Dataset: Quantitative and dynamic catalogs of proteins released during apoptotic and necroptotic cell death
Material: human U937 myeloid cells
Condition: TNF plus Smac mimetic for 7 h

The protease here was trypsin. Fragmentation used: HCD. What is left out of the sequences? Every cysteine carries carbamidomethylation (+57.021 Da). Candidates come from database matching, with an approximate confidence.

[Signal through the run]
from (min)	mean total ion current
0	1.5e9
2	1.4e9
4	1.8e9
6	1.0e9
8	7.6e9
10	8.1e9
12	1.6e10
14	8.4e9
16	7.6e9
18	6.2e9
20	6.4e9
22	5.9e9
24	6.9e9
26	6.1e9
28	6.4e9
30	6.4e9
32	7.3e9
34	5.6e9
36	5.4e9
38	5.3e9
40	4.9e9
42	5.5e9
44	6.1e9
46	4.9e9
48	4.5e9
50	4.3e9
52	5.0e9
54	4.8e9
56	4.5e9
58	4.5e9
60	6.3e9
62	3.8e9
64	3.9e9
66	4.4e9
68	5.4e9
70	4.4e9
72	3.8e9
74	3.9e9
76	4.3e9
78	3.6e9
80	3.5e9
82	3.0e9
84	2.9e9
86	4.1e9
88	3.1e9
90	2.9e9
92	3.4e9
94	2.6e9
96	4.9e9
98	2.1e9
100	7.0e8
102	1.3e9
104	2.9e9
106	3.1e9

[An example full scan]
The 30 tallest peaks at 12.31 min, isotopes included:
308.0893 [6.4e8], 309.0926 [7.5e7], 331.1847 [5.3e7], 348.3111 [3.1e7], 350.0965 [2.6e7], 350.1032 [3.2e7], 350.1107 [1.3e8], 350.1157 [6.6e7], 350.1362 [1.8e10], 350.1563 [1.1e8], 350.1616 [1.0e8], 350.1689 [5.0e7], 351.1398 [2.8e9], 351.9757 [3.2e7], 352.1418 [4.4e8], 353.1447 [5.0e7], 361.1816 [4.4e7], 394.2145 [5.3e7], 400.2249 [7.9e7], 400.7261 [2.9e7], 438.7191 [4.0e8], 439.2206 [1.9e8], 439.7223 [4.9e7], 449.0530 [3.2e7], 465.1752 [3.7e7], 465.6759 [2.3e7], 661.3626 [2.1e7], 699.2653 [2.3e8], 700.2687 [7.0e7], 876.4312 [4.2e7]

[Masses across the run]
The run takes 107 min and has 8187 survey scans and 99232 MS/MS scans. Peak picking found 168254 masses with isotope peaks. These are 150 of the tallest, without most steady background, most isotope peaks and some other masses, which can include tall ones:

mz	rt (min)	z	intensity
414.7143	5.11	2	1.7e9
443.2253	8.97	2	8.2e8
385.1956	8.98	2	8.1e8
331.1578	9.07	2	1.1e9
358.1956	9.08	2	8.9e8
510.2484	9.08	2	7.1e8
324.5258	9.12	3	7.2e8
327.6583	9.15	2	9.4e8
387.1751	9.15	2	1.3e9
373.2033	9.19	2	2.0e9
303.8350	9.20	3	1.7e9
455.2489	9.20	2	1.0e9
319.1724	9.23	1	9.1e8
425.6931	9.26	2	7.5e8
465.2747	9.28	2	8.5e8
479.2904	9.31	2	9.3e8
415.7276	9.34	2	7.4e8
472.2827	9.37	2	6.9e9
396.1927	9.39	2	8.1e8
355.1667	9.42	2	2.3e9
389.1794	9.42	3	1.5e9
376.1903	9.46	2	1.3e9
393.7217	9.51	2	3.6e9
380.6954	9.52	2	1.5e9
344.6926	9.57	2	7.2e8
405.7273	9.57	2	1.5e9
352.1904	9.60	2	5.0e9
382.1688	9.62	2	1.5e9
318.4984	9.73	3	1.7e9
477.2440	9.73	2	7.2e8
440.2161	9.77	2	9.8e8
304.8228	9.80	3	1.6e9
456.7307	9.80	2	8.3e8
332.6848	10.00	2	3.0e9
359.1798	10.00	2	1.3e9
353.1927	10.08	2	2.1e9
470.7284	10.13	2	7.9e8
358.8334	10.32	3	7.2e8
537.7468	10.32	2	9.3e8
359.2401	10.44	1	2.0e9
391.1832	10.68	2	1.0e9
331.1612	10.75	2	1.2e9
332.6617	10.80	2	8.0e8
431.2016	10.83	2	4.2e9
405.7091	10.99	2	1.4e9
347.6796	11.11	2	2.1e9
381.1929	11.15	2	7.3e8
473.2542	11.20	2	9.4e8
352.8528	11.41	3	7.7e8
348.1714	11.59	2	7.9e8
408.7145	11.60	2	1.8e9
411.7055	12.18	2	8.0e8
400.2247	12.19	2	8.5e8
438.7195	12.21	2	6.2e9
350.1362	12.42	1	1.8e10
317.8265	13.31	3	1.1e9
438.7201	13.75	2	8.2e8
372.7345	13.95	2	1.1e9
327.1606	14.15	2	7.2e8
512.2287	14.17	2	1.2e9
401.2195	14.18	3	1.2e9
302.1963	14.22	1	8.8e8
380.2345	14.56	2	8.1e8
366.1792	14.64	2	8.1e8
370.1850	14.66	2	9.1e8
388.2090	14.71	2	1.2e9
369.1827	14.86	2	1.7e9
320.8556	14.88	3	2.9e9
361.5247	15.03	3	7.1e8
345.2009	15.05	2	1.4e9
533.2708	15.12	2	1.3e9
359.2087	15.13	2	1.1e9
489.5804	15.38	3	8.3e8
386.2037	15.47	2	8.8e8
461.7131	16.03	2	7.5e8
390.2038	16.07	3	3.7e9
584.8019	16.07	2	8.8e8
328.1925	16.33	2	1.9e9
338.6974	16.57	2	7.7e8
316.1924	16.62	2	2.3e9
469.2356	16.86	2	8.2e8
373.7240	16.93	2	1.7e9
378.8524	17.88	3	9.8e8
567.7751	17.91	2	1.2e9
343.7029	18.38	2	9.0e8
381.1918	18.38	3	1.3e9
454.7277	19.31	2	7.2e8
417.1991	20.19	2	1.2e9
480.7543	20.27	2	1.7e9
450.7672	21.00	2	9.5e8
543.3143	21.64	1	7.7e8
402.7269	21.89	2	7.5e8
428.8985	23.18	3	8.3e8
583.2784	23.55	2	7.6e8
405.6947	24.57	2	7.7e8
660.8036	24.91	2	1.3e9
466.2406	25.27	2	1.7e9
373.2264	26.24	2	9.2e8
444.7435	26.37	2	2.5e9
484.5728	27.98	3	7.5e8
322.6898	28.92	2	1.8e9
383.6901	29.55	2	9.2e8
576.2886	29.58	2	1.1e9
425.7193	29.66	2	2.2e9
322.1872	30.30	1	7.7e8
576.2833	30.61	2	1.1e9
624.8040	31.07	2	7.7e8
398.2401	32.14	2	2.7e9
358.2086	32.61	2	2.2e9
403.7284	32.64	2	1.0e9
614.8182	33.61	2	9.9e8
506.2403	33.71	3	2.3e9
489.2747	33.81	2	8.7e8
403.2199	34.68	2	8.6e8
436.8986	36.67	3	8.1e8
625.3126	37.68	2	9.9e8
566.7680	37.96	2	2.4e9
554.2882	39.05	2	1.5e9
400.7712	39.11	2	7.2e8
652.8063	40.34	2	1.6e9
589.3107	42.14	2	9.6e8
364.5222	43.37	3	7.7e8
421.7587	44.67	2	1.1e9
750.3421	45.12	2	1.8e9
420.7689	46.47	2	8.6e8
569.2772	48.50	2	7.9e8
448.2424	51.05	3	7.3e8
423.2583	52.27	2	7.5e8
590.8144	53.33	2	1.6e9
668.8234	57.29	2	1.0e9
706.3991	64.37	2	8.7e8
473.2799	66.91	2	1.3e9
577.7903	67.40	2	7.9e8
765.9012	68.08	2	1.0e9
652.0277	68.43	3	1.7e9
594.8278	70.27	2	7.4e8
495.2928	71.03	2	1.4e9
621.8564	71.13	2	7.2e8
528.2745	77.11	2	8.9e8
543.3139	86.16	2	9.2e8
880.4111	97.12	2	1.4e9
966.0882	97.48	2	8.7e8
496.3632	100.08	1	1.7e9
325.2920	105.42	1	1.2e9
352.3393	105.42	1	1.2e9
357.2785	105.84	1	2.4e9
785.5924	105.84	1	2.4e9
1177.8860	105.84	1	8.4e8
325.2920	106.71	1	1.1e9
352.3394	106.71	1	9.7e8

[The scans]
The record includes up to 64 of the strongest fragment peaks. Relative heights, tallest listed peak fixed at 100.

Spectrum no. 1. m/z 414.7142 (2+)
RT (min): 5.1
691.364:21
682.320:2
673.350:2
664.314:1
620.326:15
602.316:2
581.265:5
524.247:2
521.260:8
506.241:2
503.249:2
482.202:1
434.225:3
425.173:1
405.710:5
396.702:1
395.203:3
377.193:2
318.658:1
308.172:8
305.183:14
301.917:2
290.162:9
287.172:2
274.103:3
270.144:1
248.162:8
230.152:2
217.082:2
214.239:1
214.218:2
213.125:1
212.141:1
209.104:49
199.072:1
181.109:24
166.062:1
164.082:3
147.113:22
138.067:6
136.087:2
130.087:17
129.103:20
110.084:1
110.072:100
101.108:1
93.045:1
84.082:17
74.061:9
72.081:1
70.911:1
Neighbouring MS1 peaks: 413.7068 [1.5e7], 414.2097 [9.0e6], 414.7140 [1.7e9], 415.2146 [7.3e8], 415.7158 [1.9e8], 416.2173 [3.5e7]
Fragment ions: V immonium (72.081), T immonium (74.061), K-NH3 immonium (84.082), K immonium (101.108), H immonium (110.072), y1-H2O (129.103), y1-NH3 (130.087), y1 (147.113), a2 (181.109), int SE-H2O (199.072), b2 (209.104), int SE (217.082), y2-H2O (230.152), y2 (248.162), int SEG (274.103), y3-H2O (287.172), b3-H2O (290.162), y3 (305.183), b3 (308.172), b4-H2O (377.193), b4 (395.203), prec-H2O(2+) (405.710), y4 (434.225), y5-H2O (503.249), b5-H2O (506.241), y5 (521.260), b5 (524.247), b6 (581.265), y6-H2O (602.316), y6 (620.326), b7-H2O (664.314), y7-H2O (673.350), b7 (682.320), y7 (691.364)
Call: HAVSEGTK - 0.99
Protein: Histone H2B type 1-L (H2BC13, Q99880) (or a close relative)

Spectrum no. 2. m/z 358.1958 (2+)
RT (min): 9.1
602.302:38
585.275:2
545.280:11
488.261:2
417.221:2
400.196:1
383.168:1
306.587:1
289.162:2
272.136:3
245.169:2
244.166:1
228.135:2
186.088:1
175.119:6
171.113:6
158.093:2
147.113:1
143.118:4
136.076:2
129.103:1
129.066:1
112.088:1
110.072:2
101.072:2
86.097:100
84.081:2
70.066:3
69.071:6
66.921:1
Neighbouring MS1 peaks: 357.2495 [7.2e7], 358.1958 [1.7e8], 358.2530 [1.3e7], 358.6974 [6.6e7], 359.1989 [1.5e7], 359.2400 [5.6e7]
Fragment ions: L/I immonium (86.097), Q immonium (101.072), R-NH3 immonium (112.088), int GA (129.066), a2 (143.118), y1-NH3 (158.093), b2 (171.113), y1 (175.119), int GGA (186.088), b3 (228.135), y2-NH3 (272.136), y2 (289.162), y3-NH3 (400.196), y3 (417.221), y4 (488.261), y5 (545.280), y6-NH3 (585.275), y6 (602.302)
Call: IGGAQNR - 0.99
Protein: Macrophage migration inhibitory factor (MIF, P14174)

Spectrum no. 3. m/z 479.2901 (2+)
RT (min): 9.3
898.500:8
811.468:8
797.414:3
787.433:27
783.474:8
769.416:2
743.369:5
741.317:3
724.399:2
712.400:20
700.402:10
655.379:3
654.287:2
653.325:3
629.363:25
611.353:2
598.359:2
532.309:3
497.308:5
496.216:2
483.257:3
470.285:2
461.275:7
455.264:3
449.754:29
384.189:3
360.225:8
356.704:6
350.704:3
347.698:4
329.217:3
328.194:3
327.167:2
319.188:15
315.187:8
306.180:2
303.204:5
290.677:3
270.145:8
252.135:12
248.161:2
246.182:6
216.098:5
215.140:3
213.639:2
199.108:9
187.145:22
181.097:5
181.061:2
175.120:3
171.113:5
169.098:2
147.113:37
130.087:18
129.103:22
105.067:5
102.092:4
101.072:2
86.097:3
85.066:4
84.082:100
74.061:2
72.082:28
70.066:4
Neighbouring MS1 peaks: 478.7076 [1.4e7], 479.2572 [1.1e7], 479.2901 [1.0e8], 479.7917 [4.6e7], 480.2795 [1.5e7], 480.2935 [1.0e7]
Fragment ions: P immonium (70.066), V immonium (72.082), T immonium (74.061), K-NH3 immonium (84.082), y1-H2O (129.103), y1-NH3 (130.087), y1 (147.113), int AP (169.098), int TGG (216.098), y2 (246.182), int PAT-H2O (252.135), int PAT (270.145), b6-H2O(2+) (290.677), y3 (303.204), y7-H2O(2+) (306.180), y7(2+) (315.187), b7-H2O(2+) (319.188), int SAPA (327.167), b7(2+) (328.194), b3 (329.217), b8-H2O(2+) (347.698), y8(2+) (350.704), b8(2+) (356.704), y4 (360.225), int PATGG (384.189), y5 (461.275), prec-H2O(2+) (470.285), int PATGGV (483.257), b5 (497.308), y6 (532.309), b6 (598.359), y7-H2O (611.353), y7 (629.363), b7 (655.379), y8 (700.402), b8 (712.400), y9-H2O (769.416), a9 (783.474), y9 (787.433), b9 (811.468)
Call: K(me3)SAPATGGVK - 0.90
Protein: Histone H3.1 (H3C1, P68431) (or a close relative)

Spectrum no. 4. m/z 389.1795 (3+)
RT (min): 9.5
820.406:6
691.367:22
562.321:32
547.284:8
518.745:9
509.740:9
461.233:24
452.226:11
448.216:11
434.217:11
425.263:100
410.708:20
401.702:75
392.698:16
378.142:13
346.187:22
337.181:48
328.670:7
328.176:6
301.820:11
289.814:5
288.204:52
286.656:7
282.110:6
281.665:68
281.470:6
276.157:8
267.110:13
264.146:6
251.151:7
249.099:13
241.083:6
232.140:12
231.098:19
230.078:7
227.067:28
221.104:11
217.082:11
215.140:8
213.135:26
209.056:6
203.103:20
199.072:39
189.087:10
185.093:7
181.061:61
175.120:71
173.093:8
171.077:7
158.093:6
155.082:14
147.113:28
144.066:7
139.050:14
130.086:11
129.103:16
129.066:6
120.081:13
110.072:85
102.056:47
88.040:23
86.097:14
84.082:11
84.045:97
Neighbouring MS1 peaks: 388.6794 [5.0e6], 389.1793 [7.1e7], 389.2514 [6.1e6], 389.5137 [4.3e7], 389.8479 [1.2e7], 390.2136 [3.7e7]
Fragment ions: E-H2O immonium (84.045), L/I immonium (86.097), D immonium (88.040), a1 (102.056), H immonium (110.072), y1-NH3 (158.093), y1 (175.120), int TE-CO (203.103), y3(2+) (213.135), a2 (217.082), b2-H2O (227.067), int TE (231.098), int EH-H2O (249.099), int HL (251.151), int EH (267.110), y4(2+) (281.665), y2 (288.204), y5-H2O(2+) (337.181), y5(2+) (346.187), y6-H2O(2+) (401.702), y6(2+) (410.708), y3 (425.263), y7-H2O(2+) (452.226), y7(2+) (461.233), y8-H2O(2+) (509.740), y8(2+) (518.745), y4 (562.321), y5 (691.367), y6 (820.406)
Call: EDTEEHHLR - 0.99
Protein: Heterogeneous nuclear ribonucleoproteins A2/B1 (HNRNPA2B1, P22626) (or a close relative)

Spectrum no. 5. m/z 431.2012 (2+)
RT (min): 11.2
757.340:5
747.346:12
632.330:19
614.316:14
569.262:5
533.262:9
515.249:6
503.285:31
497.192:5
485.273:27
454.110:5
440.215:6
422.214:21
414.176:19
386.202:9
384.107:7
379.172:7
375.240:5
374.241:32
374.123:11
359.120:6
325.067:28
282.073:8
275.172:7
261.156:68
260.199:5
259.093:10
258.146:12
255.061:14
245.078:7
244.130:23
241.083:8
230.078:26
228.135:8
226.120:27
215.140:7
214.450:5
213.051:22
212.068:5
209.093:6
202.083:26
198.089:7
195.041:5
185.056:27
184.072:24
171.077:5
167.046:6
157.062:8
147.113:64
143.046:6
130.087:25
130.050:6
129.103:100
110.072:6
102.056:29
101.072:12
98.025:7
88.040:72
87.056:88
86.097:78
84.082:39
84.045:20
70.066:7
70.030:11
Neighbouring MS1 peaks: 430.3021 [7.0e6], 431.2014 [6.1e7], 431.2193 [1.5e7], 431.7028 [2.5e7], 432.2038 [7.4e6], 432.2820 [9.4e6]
Fragment ions: E-H2O immonium (84.045), K-NH3 immonium (84.082), L/I immonium (86.097), a1 (87.056), D immonium (88.040), E immonium (102.056), y1-H2O (129.103), y1-NH3 (130.087), y1 (147.113), a2 (202.083), b2-H2O (212.068), b2-NH3 (213.051), int LN (228.135), b2 (230.078), int EE-H2O (241.083), y2-NH3 (244.130), int DE (245.078), int EE (259.093), y2 (261.156), b3 (359.120), int DEE (374.123), y3 (374.241), y4-H2O (485.273), y4 (503.285), y5-H2O (614.316), y5 (632.330)
Call: NDEELNK - 0.99
Protein: Histone H2A type 2-A (H2AC18, Q6FI13) (or a close relative)

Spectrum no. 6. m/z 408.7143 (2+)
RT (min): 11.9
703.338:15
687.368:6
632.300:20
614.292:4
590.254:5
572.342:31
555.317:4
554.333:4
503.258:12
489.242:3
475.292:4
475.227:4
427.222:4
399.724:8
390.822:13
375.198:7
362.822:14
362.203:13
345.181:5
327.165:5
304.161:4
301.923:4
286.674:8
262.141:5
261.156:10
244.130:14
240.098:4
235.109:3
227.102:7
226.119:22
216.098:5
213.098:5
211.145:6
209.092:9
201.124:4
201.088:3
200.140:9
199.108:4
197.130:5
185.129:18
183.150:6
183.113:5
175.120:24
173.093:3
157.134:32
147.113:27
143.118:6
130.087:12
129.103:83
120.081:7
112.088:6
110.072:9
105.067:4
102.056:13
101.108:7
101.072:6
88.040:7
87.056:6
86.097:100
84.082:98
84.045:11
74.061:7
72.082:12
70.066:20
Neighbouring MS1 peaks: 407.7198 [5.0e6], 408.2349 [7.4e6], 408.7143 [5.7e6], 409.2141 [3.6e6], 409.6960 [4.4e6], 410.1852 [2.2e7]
Fragment ions: E-H2O immonium (84.045), L/I immonium (86.097), Q immonium (101.072), E immonium (102.056), R-NH3 immonium (112.088), a2 (157.134), y1 (175.120), b2 (185.129), y2 (304.161), y3 (375.198), y4 (503.258), y5-H2O (614.292), y5 (632.300), y6 (703.338)
Call: LAEQAER - 0.99
Protein: 14-3-3 protein epsilon (YWHAE, P62258) (or a close relative)
Another precursor seems to contribute: KDPLTNK, charge 2, m/z 408.24; its peaks: y1 (147.113), b2 (244.130), y2 (261.156), y3 (362.203), b5 (555.317), y5 (572.342), y6 (687.368)

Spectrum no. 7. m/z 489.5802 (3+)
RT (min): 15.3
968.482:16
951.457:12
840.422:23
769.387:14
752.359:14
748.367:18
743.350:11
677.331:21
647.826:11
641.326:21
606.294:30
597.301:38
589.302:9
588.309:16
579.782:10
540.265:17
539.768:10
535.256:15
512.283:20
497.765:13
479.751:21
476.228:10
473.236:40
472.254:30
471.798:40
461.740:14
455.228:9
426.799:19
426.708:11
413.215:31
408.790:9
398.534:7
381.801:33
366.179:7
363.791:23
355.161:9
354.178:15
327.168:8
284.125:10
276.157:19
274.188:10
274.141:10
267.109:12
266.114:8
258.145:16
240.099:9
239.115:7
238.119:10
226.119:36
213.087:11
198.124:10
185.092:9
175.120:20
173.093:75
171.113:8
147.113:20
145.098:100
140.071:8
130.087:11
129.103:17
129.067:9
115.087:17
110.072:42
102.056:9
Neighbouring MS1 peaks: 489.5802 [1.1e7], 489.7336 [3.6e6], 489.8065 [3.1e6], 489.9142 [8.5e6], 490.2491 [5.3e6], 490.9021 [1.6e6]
Fragment ions: E immonium (102.056), H immonium (110.072), y1-H2O (129.103), y1-NH3 (130.087), a2 (145.098), y1 (147.113), b2 (173.093), int PQ-CO (198.124), int PQ (226.119), int HE-CO (239.115), y2-H2O (258.145), int HE (267.109), b3 (274.141), y2 (276.157), int TPQ (327.168), int PQQ (354.178), int EVH (366.179), y10(3+) (398.534), y3 (413.215), int TPQQ (455.228), y8-NH3(2+) (476.228), y4 (512.283), y9-H2O(2+) (539.768), y9-NH3(2+) (540.265), y10(2+) (597.301), y5 (641.326), y11(2+) (647.826), y6-NH3 (752.359), y6 (769.387), y7 (840.422), y8-NH3 (951.457), y8 (968.482)
Call: TATPQQAQEVHEK - 0.99
Protein: Triosephosphate isomerase (TPI1, P60174)

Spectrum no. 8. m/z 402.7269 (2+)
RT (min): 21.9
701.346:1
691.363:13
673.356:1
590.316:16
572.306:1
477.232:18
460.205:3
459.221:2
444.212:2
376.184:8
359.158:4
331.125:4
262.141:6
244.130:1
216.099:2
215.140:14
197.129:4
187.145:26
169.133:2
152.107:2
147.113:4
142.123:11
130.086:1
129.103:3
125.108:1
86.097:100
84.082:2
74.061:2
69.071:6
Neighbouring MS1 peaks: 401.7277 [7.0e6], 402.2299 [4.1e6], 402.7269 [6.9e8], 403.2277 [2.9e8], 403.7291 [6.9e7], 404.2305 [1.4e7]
Fragment ions: T immonium (74.061), K-NH3 immonium (84.082), L/I immonium (86.097), y1-H2O (129.103), y1-NH3 (130.086), y1 (147.113), a2 (187.145), b2-H2O (197.129), b2 (215.140), int TN (216.099), y2-H2O (244.130), y2 (262.141), int TND (331.125), y3-NH3 (359.158), y3 (376.184), int ITND (444.212), y4-H2O (459.221), y4-NH3 (460.205), y4 (477.232), y5-H2O (572.306), y5 (590.316), y6-H2O (673.356), y6 (691.363)
Call: ITITNDK - 0.50; alternatively ITLTNDK - 0.50
Mass alone cannot separate the I and L versions.
Protein: Heat shock cognate 71 kDa protein (HSPA8, P11142) (or a close relative)

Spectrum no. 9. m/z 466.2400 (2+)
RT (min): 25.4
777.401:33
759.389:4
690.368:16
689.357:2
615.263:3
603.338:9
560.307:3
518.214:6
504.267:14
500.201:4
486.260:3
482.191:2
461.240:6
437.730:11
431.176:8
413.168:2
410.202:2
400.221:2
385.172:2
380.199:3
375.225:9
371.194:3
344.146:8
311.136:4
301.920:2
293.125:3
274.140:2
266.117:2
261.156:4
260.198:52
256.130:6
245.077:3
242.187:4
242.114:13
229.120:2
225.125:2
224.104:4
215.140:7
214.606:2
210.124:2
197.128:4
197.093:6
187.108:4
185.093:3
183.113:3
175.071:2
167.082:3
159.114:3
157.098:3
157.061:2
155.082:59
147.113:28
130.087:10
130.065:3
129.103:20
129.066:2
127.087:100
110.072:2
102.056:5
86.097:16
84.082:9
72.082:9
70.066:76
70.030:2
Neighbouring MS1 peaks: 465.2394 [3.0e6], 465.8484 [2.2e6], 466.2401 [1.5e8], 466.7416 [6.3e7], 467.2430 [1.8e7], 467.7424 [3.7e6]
Fragment ions: P immonium (70.066), V immonium (72.082), K-NH3 immonium (84.082), L/I immonium (86.097), E immonium (102.056), a2 (127.087), y1-H2O (129.103), y1-NH3 (130.087), y1 (147.113), b2 (155.082), int SS-H2O (157.061), int PS-CO (157.098), int SV-CO (159.114), int PS-H2O (167.082), int SS (175.071), int PS (185.093), int SV (187.108), b3-H2O (224.104), int VE (229.120), b3 (242.114), y2-H2O (242.187), int ED (245.077), int SSV-H2O (256.130), y2 (260.198), int SSV (274.140), b4-H2O (311.136), int VED (344.146), int PSSV (371.194), y3 (375.225), y7-H2O(2+) (380.199), b5-H2O (410.202), int SVED (431.176), y8(2+) (437.730), y4-H2O (486.260), y4 (504.267), y5 (603.338), int PSSVED (615.263), y6 (690.368), y7-H2O (759.389), y7 (777.401)
Call: GPSSVEDIK - 0.99
Protein: Nucleophosmin (NPM1, P06748)

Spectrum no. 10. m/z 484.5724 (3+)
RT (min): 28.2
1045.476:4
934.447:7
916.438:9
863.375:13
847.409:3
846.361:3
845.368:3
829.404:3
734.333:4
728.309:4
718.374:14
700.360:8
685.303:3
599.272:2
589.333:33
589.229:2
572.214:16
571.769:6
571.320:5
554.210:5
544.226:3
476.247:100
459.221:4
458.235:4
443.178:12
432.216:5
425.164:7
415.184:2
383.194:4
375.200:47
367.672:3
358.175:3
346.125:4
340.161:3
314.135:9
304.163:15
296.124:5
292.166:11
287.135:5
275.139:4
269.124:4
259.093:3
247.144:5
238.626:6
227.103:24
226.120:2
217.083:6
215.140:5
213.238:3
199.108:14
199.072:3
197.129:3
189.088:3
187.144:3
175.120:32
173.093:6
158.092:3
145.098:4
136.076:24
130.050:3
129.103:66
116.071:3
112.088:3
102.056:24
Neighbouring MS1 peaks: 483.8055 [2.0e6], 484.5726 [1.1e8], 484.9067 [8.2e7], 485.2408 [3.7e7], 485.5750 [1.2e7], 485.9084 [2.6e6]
Fragment ions: E immonium (102.056), R-NH3 immonium (112.088), Y immonium (136.076), int TA-CO (145.098), y1-NH3 (158.092), int TA (173.093), y1 (175.120), int LT-CO (187.144), int ES-CO (189.088), int LT-H2O (197.129), int ES-H2O (199.072), int PE-CO (199.108), int LT (215.140), int ES (217.083), int PE (227.103), y4(2+) (238.626), int EE (259.093), b2-NH3 (275.139), y2-NH3 (287.135), b2 (292.166), int PES-H2O (296.124), y2 (304.163), int PES (314.135), int ESE (346.125), y3-NH3 (358.175), b6(2+) (367.672), y3 (375.200), int PESE (443.178), y4-H2O (458.235), y4-NH3 (459.221), y4 (476.247), y5-H2O (571.320), y10-H2O(2+) (571.769), y5 (589.333), int PESEEL (685.303), y6-H2O (700.360), y6 (718.374), b6 (734.333), y7-H2O (829.404), b7-H2O (845.368), b7-NH3 (846.361), y7 (847.409), b7 (863.375), y8-H2O (916.438), y8 (934.447), y9-H2O (1045.476)
Call: YKPESEELTAER - 0.85; alternatively KYPESEELTAER - 0.10
Two adjacent residues could be the other way round.
Protein: Protein disulfide-isomerase (P4HB, P07237)

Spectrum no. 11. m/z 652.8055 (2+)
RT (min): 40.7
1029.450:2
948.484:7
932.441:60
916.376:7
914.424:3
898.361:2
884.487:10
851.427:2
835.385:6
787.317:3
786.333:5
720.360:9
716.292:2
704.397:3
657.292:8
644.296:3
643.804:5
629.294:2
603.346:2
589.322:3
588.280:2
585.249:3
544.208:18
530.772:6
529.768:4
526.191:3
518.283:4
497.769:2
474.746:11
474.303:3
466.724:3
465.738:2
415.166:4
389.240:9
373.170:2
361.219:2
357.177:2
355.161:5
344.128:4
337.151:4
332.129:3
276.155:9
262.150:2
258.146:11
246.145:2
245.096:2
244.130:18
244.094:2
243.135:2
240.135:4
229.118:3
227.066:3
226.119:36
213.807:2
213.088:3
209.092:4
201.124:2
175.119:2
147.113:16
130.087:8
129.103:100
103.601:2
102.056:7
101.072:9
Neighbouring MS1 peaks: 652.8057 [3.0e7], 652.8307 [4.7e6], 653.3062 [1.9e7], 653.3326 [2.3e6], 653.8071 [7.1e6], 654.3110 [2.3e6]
Fragment ions: a1 (102.056), y1-H2O (129.103), y1-NH3 (130.087), y1 (147.113), b2-H2O (227.066), y2-H2O (258.146), y2 (276.155), int MAE (332.129), int PDM (344.128), b3-H2O (355.161), b3 (373.170), y3 (389.240), int PDMA (415.166), y8(2+) (466.724), y4 (518.283), y9(2+) (530.772), int PDMAE (544.208), b5 (585.249), y10(2+) (588.280), y5 (589.322), prec-H2O(2+) (643.804), prec-NH3(2+) (644.296), int PDMAEI (657.292), b6 (716.292), y6 (720.360), y7 (835.385), b8-H2O (898.361), y8-H2O (914.424), b8 (916.376), y8 (932.441), b9 (1029.450)
Call: (ac)-SDKPDMAEIEK - 0.99
Protein: Thymosin beta-4 (TMSB4X, P62328)
Another precursor seems to contribute: LDQPM(ox)TEIVSR, charge 2, m/z 652.83; its peaks: y1 (175.119), b2 (229.118), y2 (262.150), b3 (357.177), y3 (361.219), y4 (474.303), y5 (603.346), y6 (704.397), y7 (851.427), y8 (948.484)

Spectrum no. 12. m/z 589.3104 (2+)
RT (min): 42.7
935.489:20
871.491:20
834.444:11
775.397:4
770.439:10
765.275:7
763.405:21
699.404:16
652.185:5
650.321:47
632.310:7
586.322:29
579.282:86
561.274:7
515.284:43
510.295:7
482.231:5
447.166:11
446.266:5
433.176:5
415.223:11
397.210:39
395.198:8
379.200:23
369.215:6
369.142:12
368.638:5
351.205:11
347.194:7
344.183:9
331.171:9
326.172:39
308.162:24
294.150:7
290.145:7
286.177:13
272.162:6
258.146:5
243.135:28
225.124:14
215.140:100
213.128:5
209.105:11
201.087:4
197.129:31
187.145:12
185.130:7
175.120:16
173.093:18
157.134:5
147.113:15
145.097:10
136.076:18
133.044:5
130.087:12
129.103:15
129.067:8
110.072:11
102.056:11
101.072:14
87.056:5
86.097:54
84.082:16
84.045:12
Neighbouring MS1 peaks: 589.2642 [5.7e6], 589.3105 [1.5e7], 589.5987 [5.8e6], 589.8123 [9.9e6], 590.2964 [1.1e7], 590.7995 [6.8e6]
Fragment ions: E-H2O immonium (84.045), K-NH3 immonium (84.082), L/I immonium (86.097), a1 (102.056), y1-H2O (129.103), y1-NH3 (130.087), int TA-CO (145.097), y1 (147.113), int AL-CO (157.134), int TA (173.093), int AL (185.130), a2 (215.140), b2-H2O (225.124), b2 (243.135), y5-CH4SO(2+) (258.146), int ITA (286.177), y5(2+) (290.145), y2 (294.150), b3-H2O (326.172), b3 (344.183), int LAPS (369.215), y3 (395.198), b4-H2O (397.210), b4 (415.223), int PSTM(ox) (433.176), y4 (482.231), b5-H2O (510.295), y5-CH4SO (515.284), y5-H2O (561.274), y5 (579.282), y6-CH4SO (586.322), y6-H2O (632.310), y6 (650.321), y7-CH4SO (699.404), y7 (763.405), y8-CH4SO (770.439), y8 (834.444), y9-CH4SO (871.491), y9 (935.489)
Call: EITALAPSTM(ox)K - 0.99
Protein: Actin, cytoplasmic 1 (ACTB, P60709) (or a close relative)

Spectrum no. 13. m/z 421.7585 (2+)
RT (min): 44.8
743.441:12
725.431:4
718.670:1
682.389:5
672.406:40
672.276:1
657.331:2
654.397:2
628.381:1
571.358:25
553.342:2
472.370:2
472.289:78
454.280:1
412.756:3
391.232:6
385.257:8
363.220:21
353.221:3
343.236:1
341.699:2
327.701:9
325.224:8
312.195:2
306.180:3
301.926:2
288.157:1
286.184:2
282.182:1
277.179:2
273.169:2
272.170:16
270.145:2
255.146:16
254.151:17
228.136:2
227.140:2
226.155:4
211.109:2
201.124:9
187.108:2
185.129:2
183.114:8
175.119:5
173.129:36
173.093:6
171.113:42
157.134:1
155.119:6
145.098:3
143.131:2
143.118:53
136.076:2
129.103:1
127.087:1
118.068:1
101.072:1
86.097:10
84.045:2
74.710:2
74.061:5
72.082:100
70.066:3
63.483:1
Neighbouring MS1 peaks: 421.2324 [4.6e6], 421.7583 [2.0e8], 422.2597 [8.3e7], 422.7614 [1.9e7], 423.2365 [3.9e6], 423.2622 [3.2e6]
Fragment ions: P immonium (70.066), V immonium (72.082), T immonium (74.061), L/I immonium (86.097), a2 (143.118), int AT-CO (145.098), b2 (171.113), int AT (173.093), int TV-CO (173.129), y1 (175.119), int TV-H2O (183.114), int VS (187.108), int TV (201.124), y4-NH3(2+) (228.136), b3-H2O (254.151), y2-NH3 (255.146), int TVS-H2O (270.145), y2 (272.170), y5-H2O(2+) (277.179), y5(2+) (286.184), int TVS (288.157), y6-H2O(2+) (327.701), b4-H2O (353.221), y7-H2O(2+) (363.220), y3 (385.257), prec-H2O(2+) (412.756), y4-H2O (454.280), y4 (472.289), y5 (571.358), y6-H2O (654.397), y6 (672.406), y7-H2O (725.431), y7 (743.441)
Call: VATVSLPR - 0.99
Protein: Trypsin (P00761, Sus scrofa), a common contaminant

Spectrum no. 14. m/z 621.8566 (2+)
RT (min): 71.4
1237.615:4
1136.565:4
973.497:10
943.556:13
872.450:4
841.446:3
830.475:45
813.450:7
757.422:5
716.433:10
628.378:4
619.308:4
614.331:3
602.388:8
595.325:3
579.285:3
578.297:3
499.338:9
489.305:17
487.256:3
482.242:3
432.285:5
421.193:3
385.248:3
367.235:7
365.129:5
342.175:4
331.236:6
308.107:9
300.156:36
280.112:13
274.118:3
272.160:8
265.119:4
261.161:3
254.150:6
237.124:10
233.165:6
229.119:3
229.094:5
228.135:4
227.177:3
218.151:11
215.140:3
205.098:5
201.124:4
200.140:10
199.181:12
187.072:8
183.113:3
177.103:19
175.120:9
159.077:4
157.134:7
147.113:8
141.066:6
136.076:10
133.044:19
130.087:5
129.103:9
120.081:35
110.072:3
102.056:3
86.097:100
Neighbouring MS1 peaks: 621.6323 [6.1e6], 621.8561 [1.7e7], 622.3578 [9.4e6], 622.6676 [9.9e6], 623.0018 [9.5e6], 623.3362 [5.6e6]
Fragment ions: L/I immonium (86.097), y1-H2O (129.103), y1-NH3 (130.087), y1 (147.113), a2 (159.077), b2 (187.072), int LI-CO (199.181), y2-H2O (200.140), y2-NH3 (201.124), int TI (215.140), y2 (218.151), int LI (227.177), int IN (228.135), int NN (229.094), int DL (229.119), a3 (272.160), b3 (300.156), y3 (331.236), int LGTI (385.248), y4 (432.285), y5 (489.305), y6 (602.388), y7 (716.433), y8-NH3 (813.450), y8 (830.475), y9 (943.556)
Call: ADLINNLGTIAK - 0.99
Protein: Heat shock protein HSP 90-beta (HSP90AB1, P08238) (or a close relative)

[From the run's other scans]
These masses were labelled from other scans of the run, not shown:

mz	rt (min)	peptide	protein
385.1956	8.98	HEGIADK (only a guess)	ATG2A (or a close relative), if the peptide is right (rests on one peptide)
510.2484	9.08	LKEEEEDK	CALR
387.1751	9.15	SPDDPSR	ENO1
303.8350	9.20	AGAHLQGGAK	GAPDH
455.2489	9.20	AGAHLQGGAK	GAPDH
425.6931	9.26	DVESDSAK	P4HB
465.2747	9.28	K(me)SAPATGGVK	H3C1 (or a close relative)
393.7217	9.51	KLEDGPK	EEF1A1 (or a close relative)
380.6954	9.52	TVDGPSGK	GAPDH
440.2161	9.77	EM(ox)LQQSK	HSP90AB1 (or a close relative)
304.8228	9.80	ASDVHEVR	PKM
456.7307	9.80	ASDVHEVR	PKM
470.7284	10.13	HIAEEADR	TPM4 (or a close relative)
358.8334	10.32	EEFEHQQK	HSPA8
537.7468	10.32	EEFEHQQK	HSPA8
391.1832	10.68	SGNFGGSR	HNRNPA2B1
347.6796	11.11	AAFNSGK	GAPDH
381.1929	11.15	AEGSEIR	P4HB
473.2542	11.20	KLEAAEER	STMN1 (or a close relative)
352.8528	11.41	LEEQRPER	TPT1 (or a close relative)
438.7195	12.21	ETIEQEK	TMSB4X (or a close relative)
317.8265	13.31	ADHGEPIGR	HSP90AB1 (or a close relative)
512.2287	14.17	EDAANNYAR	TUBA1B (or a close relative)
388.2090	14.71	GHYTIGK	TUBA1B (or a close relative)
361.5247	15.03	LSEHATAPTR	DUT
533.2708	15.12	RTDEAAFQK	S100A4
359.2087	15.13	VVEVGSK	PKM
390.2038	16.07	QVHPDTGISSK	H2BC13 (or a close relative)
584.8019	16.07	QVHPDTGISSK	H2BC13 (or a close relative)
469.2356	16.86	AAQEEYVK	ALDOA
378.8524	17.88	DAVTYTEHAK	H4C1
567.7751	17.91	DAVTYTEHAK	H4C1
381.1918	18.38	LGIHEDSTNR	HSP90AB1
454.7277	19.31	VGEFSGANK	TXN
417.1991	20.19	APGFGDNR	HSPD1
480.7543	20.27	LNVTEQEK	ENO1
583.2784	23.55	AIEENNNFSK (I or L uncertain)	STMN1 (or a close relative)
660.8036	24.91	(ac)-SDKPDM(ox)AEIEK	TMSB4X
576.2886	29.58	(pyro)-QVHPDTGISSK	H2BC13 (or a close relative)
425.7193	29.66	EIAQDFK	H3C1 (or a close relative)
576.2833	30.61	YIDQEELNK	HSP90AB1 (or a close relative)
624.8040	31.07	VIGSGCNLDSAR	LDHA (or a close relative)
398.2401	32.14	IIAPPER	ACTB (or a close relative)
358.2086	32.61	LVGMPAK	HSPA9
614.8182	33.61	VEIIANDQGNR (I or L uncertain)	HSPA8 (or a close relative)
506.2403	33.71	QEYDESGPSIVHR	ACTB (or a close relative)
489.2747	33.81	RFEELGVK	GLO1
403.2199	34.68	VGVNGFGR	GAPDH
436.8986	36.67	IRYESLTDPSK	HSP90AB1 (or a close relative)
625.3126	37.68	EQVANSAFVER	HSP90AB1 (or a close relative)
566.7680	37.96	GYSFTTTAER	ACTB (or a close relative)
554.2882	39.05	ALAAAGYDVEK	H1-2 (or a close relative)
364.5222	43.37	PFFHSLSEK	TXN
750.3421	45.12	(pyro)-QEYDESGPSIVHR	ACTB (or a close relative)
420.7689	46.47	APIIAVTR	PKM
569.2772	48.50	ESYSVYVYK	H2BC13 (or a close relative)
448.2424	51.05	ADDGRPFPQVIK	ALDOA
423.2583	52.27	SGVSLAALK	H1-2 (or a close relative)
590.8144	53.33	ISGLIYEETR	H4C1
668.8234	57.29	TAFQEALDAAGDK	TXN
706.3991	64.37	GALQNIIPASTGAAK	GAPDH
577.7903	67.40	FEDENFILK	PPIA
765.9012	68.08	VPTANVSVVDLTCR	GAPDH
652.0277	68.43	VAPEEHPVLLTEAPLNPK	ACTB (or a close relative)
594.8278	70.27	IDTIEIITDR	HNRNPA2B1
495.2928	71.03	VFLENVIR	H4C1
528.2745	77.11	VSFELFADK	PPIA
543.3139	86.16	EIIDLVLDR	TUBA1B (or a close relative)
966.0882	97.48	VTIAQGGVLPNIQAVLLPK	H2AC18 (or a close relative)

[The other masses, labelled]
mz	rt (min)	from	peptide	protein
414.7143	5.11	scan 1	HAVSEGTK	H2BC13 (or a close relative)
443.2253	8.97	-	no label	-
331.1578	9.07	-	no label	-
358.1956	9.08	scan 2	IGGAQNR	MIF
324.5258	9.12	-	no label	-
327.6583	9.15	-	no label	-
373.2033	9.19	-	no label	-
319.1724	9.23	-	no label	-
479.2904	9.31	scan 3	K(me3)SAPATGGVK	H3C1 (or a close relative)
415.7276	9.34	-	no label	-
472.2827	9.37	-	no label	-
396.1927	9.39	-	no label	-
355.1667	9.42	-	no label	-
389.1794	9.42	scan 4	EDTEEHHLR	HNRNPA2B1 (or a close relative)
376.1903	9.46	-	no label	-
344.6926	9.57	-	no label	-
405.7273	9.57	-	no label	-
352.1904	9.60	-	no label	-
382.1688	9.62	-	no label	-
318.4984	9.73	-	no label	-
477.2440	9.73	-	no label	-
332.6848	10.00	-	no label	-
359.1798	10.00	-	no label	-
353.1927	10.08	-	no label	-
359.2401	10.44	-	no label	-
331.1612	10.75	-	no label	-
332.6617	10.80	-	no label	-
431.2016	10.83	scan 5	NDEELNK	H2AC18 (or a close relative)
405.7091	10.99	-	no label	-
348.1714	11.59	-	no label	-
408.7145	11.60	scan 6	LAEQAER	YWHAE (or a close relative)
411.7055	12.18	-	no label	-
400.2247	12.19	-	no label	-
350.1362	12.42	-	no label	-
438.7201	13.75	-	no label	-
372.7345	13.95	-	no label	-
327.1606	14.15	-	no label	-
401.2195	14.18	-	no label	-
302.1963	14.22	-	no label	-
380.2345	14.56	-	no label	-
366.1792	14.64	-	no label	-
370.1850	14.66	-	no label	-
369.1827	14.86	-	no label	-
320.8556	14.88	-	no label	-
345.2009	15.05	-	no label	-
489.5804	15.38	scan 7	TATPQQAQEVHEK	TPI1
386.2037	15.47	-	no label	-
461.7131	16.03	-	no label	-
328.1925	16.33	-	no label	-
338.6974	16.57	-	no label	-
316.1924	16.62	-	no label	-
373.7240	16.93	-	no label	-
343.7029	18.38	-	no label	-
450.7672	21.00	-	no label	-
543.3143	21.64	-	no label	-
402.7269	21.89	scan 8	ITITNDK (I or L uncertain)	HSPA8 (or a close relative)
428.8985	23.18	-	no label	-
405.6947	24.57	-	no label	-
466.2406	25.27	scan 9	GPSSVEDIK	NPM1
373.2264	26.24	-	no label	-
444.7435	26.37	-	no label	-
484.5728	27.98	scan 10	YKPESEELTAER	P4HB
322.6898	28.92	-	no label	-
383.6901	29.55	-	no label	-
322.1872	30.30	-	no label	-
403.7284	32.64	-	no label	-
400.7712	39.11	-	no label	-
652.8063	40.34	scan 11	(ac)-SDKPDMAEIEK	TMSB4X
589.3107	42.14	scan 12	EITALAPSTM(ox)K	ACTB (or a close relative)
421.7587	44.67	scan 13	VATVSLPR	Trypsin (P00761) of Sus scrofa, a contaminant
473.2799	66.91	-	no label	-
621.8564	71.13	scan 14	ADLINNLGTIAK	HSP90AB1 (or a close relative)
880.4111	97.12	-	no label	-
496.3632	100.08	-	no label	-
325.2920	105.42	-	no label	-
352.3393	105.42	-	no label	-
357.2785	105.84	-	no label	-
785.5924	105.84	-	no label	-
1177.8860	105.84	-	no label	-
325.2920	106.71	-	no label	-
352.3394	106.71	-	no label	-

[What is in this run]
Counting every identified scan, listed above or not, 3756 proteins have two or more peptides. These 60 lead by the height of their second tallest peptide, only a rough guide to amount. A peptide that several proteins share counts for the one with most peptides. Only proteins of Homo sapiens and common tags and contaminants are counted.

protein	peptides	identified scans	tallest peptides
Histone H2A type 2-A (H2AC18, Q6FI13) (or a close relative)	23	64	4.2e9 2.8e9 1.1e9
Actin, cytoplasmic 1 (ACTB, P60709)	84	520	3.8e9 2.7e9 2.4e9
Histone H2B type 1-L (H2BC13, Q99880) (or a close relative)	22	117	3.7e9 2.6e9 1.7e9
Histone H3.1 (H3C1, P68431)	19	46	6.9e9 2.2e9 8.2e8
Glyceraldehyde-3-phosphate dehydrogenase (GAPDH, P04406)	41	190	2.1e9 1.7e9 1.5e9
Thymosin beta-4 (TMSB4X, P62328)	2	55	6.2e9 1.6e9
Histone H1.2 (H1-2, P16403)	13	29	2.0e9 1.5e9 1.4e9
Histone H4 (H4C1, P62805)	19	102	1.6e9 1.4e9 1.2e9
Heat shock protein HSP 90-beta (HSP90AB1, P08238)	65	265	1.3e9 1.3e9 1.1e9
Alpha-enolase (ENO1, P06733)	41	215	1.7e9 1.3e9 1.3e9
Tubulin alpha-1B chain (TUBA1B, P68363) (or a close relative)	44	142	1.2e9 1.2e9 9.2e8
Pyruvate kinase PKM (PKM, P14618)	69	248	1.6e9 1.1e9 1.0e9
Heterogeneous nuclear ribonucleoproteins A2/B1 (HNRNPA2B1, P22626)	31	112	1.5e9 1.0e9 7.4e8
Elongation factor 1-alpha 1 (EEF1A1, P68104) (or a close relative)	46	191	3.6e9 9.7e8 7.5e8
Heat shock cognate 71 kDa protein (HSPA8, P11142)	55	191	9.9e8 9.3e8 7.8e8
Fructose-bisphosphate aldolase A (ALDOA, P04075)	39	129	1.0e9 8.2e8 7.3e8
Peptidyl-prolyl cis-trans isomerase A (PPIA, P62937)	22	148	8.9e8 7.9e8 4.7e8
Thioredoxin (TXN, P10599)	6	29	1.0e9 7.7e8 7.2e8
Stathmin (STMN1, P16949)	10	28	9.4e8 7.6e8 4.6e8
Protein disulfide-isomerase (P4HB, P07237)	47	187	7.5e8 7.5e8 7.3e8
Calreticulin (CALR, P27797)	27	122	1.0e9 7.1e8 3.9e8
Tubulin beta-4B chain (TUBB4B, P68371)	44	208	1.5e9 6.7e8 4.0e8
Profilin-1 (PFN1, P07737)	19	56	6.9e8 6.6e8 3.1e8
L-lactate dehydrogenase A chain (LDHA, P00338)	21	47	7.7e8 5.9e8 1.2e8
Moesin (MSN, P26038)	48	129	6.6e8 5.8e8 5.3e8
Protease 1 (P15636, Achromobacter lyticus), a common contaminant	17	52	6.2e8 5.7e8 2.4e8
60 kDa heat shock protein, mitochondrial (HSPD1, P10809)	48	173	1.2e9 5.5e8 5.1e8
ADP/ATP translocase 2 (SLC25A5, P05141)	25	44	5.7e8 5.5e8 5.2e8
Transgelin-2 (TAGLN2, P37802)	19	40	6.1e8 5.4e8 1.7e8
Triosephosphate isomerase (TPI1, P60174)	24	61	8.3e8 5.2e8 3.7e8
10 kDa heat shock protein, mitochondrial (HSPE1, P61604)	9	37	6.3e8 5.2e8 2.8e8
Elongation factor 2 (EEF2, P13639)	62	219	5.3e8 5.1e8 4.7e8
Plastin-2 (LCP1, P13796)	54	173	5.1e8 5.1e8 3.3e8
Phosphoglycerate kinase 1 (PGK1, P00558)	33	145	5.2e8 5.1e8 4.6e8
Ubiquitin-ribosomal protein eS31 fusion protein (RPS27A, P62979)	22	62	7.3e8 5.1e8 4.1e8
Nucleolin (NCL, P19338)	31	60	5.7e8 5.1e8 4.4e8
Coronin-1A (CORO1A, P31146)	27	44	6.3e8 5.1e8 4.1e8
Galectin-1 (LGALS1, P09382)	16	41	6.2e8 5.1e8 4.4e8
Histone H1.5 (H1-5, P16401)	9	20	6.2e8 5.0e8 3.4e8
Trypsin (P00761, Sus scrofa), a common contaminant	8	10	1.1e9 4.9e8 3.6e7
High mobility group protein B1 (HMGB1, P09429)	14	44	5.3e8 4.8e8 4.1e8
Macrophage migration inhibitory factor (MIF, P14174)	3	22	8.9e8 4.7e8 1.8e8
Heterogeneous nuclear ribonucleoprotein K (HNRNPK, P61978)	24	73	5.2e8 4.6e8 2.6e8
Peroxiredoxin-1 (PRDX1, Q06830)	16	44	7.1e8 4.6e8 4.5e8
Tropomyosin alpha-4 chain (TPM4, P67936)	18	36	7.9e8 4.6e8 2.4e8
14-3-3 protein zeta/delta (YWHAZ, P63104)	14	43	5.6e8 4.5e8 3.7e8
Cofilin-1 (CFL1, P23528)	16	30	5.2e8 4.5e8 2.0e8
Heterogeneous nuclear ribonucleoproteins C1/C2 (HNRNPC, P07910)	19	47	5.6e8 4.2e8 3.2e8
Small ribosomal subunit protein eS19 (RPS19, P39019)	11	24	6.6e8 4.2e8 2.3e8
Large ribosomal subunit protein eL15 (RPL15, P61313)	10	18	5.2e8 4.2e8 3.5e8
Vimentin (VIM, P08670)	42	95	3.9e8 3.9e8 2.7e8
Nucleophosmin (NPM1, P06748)	14	51	1.7e9 3.8e8 2.5e8
Tubulin beta chain (TUBB, P07437)	5	38	4.5e8 3.6e8 3.4e8
Small ribosomal subunit protein eS4, X isoform (RPS4X, P62701)	21	34	5.9e8 3.6e8 3.6e8
Glucose-6-phosphate isomerase (GPI, P06744)	38	100	4.7e8 3.5e8 2.7e8
Heterogeneous nuclear ribonucleoprotein D0 (HNRNPD, Q14103)	16	31	3.8e8 3.5e8 2.1e8
Endoplasmic reticulum chaperone BiP (HSPA5, P11021)	36	90	6.0e8 3.4e8 2.1e8
Large ribosomal subunit protein uL2 (RPL8, P62917)	11	15	3.8e8 3.4e8 2.7e8
Heat shock protein HSP 90-alpha (HSP90AA1, P07900)	30	69	3.5e8 3.3e8 2.7e8
Protein S100-A4 (S100A4, P26447)	6	15	1.3e9 3.3e8 1.9e8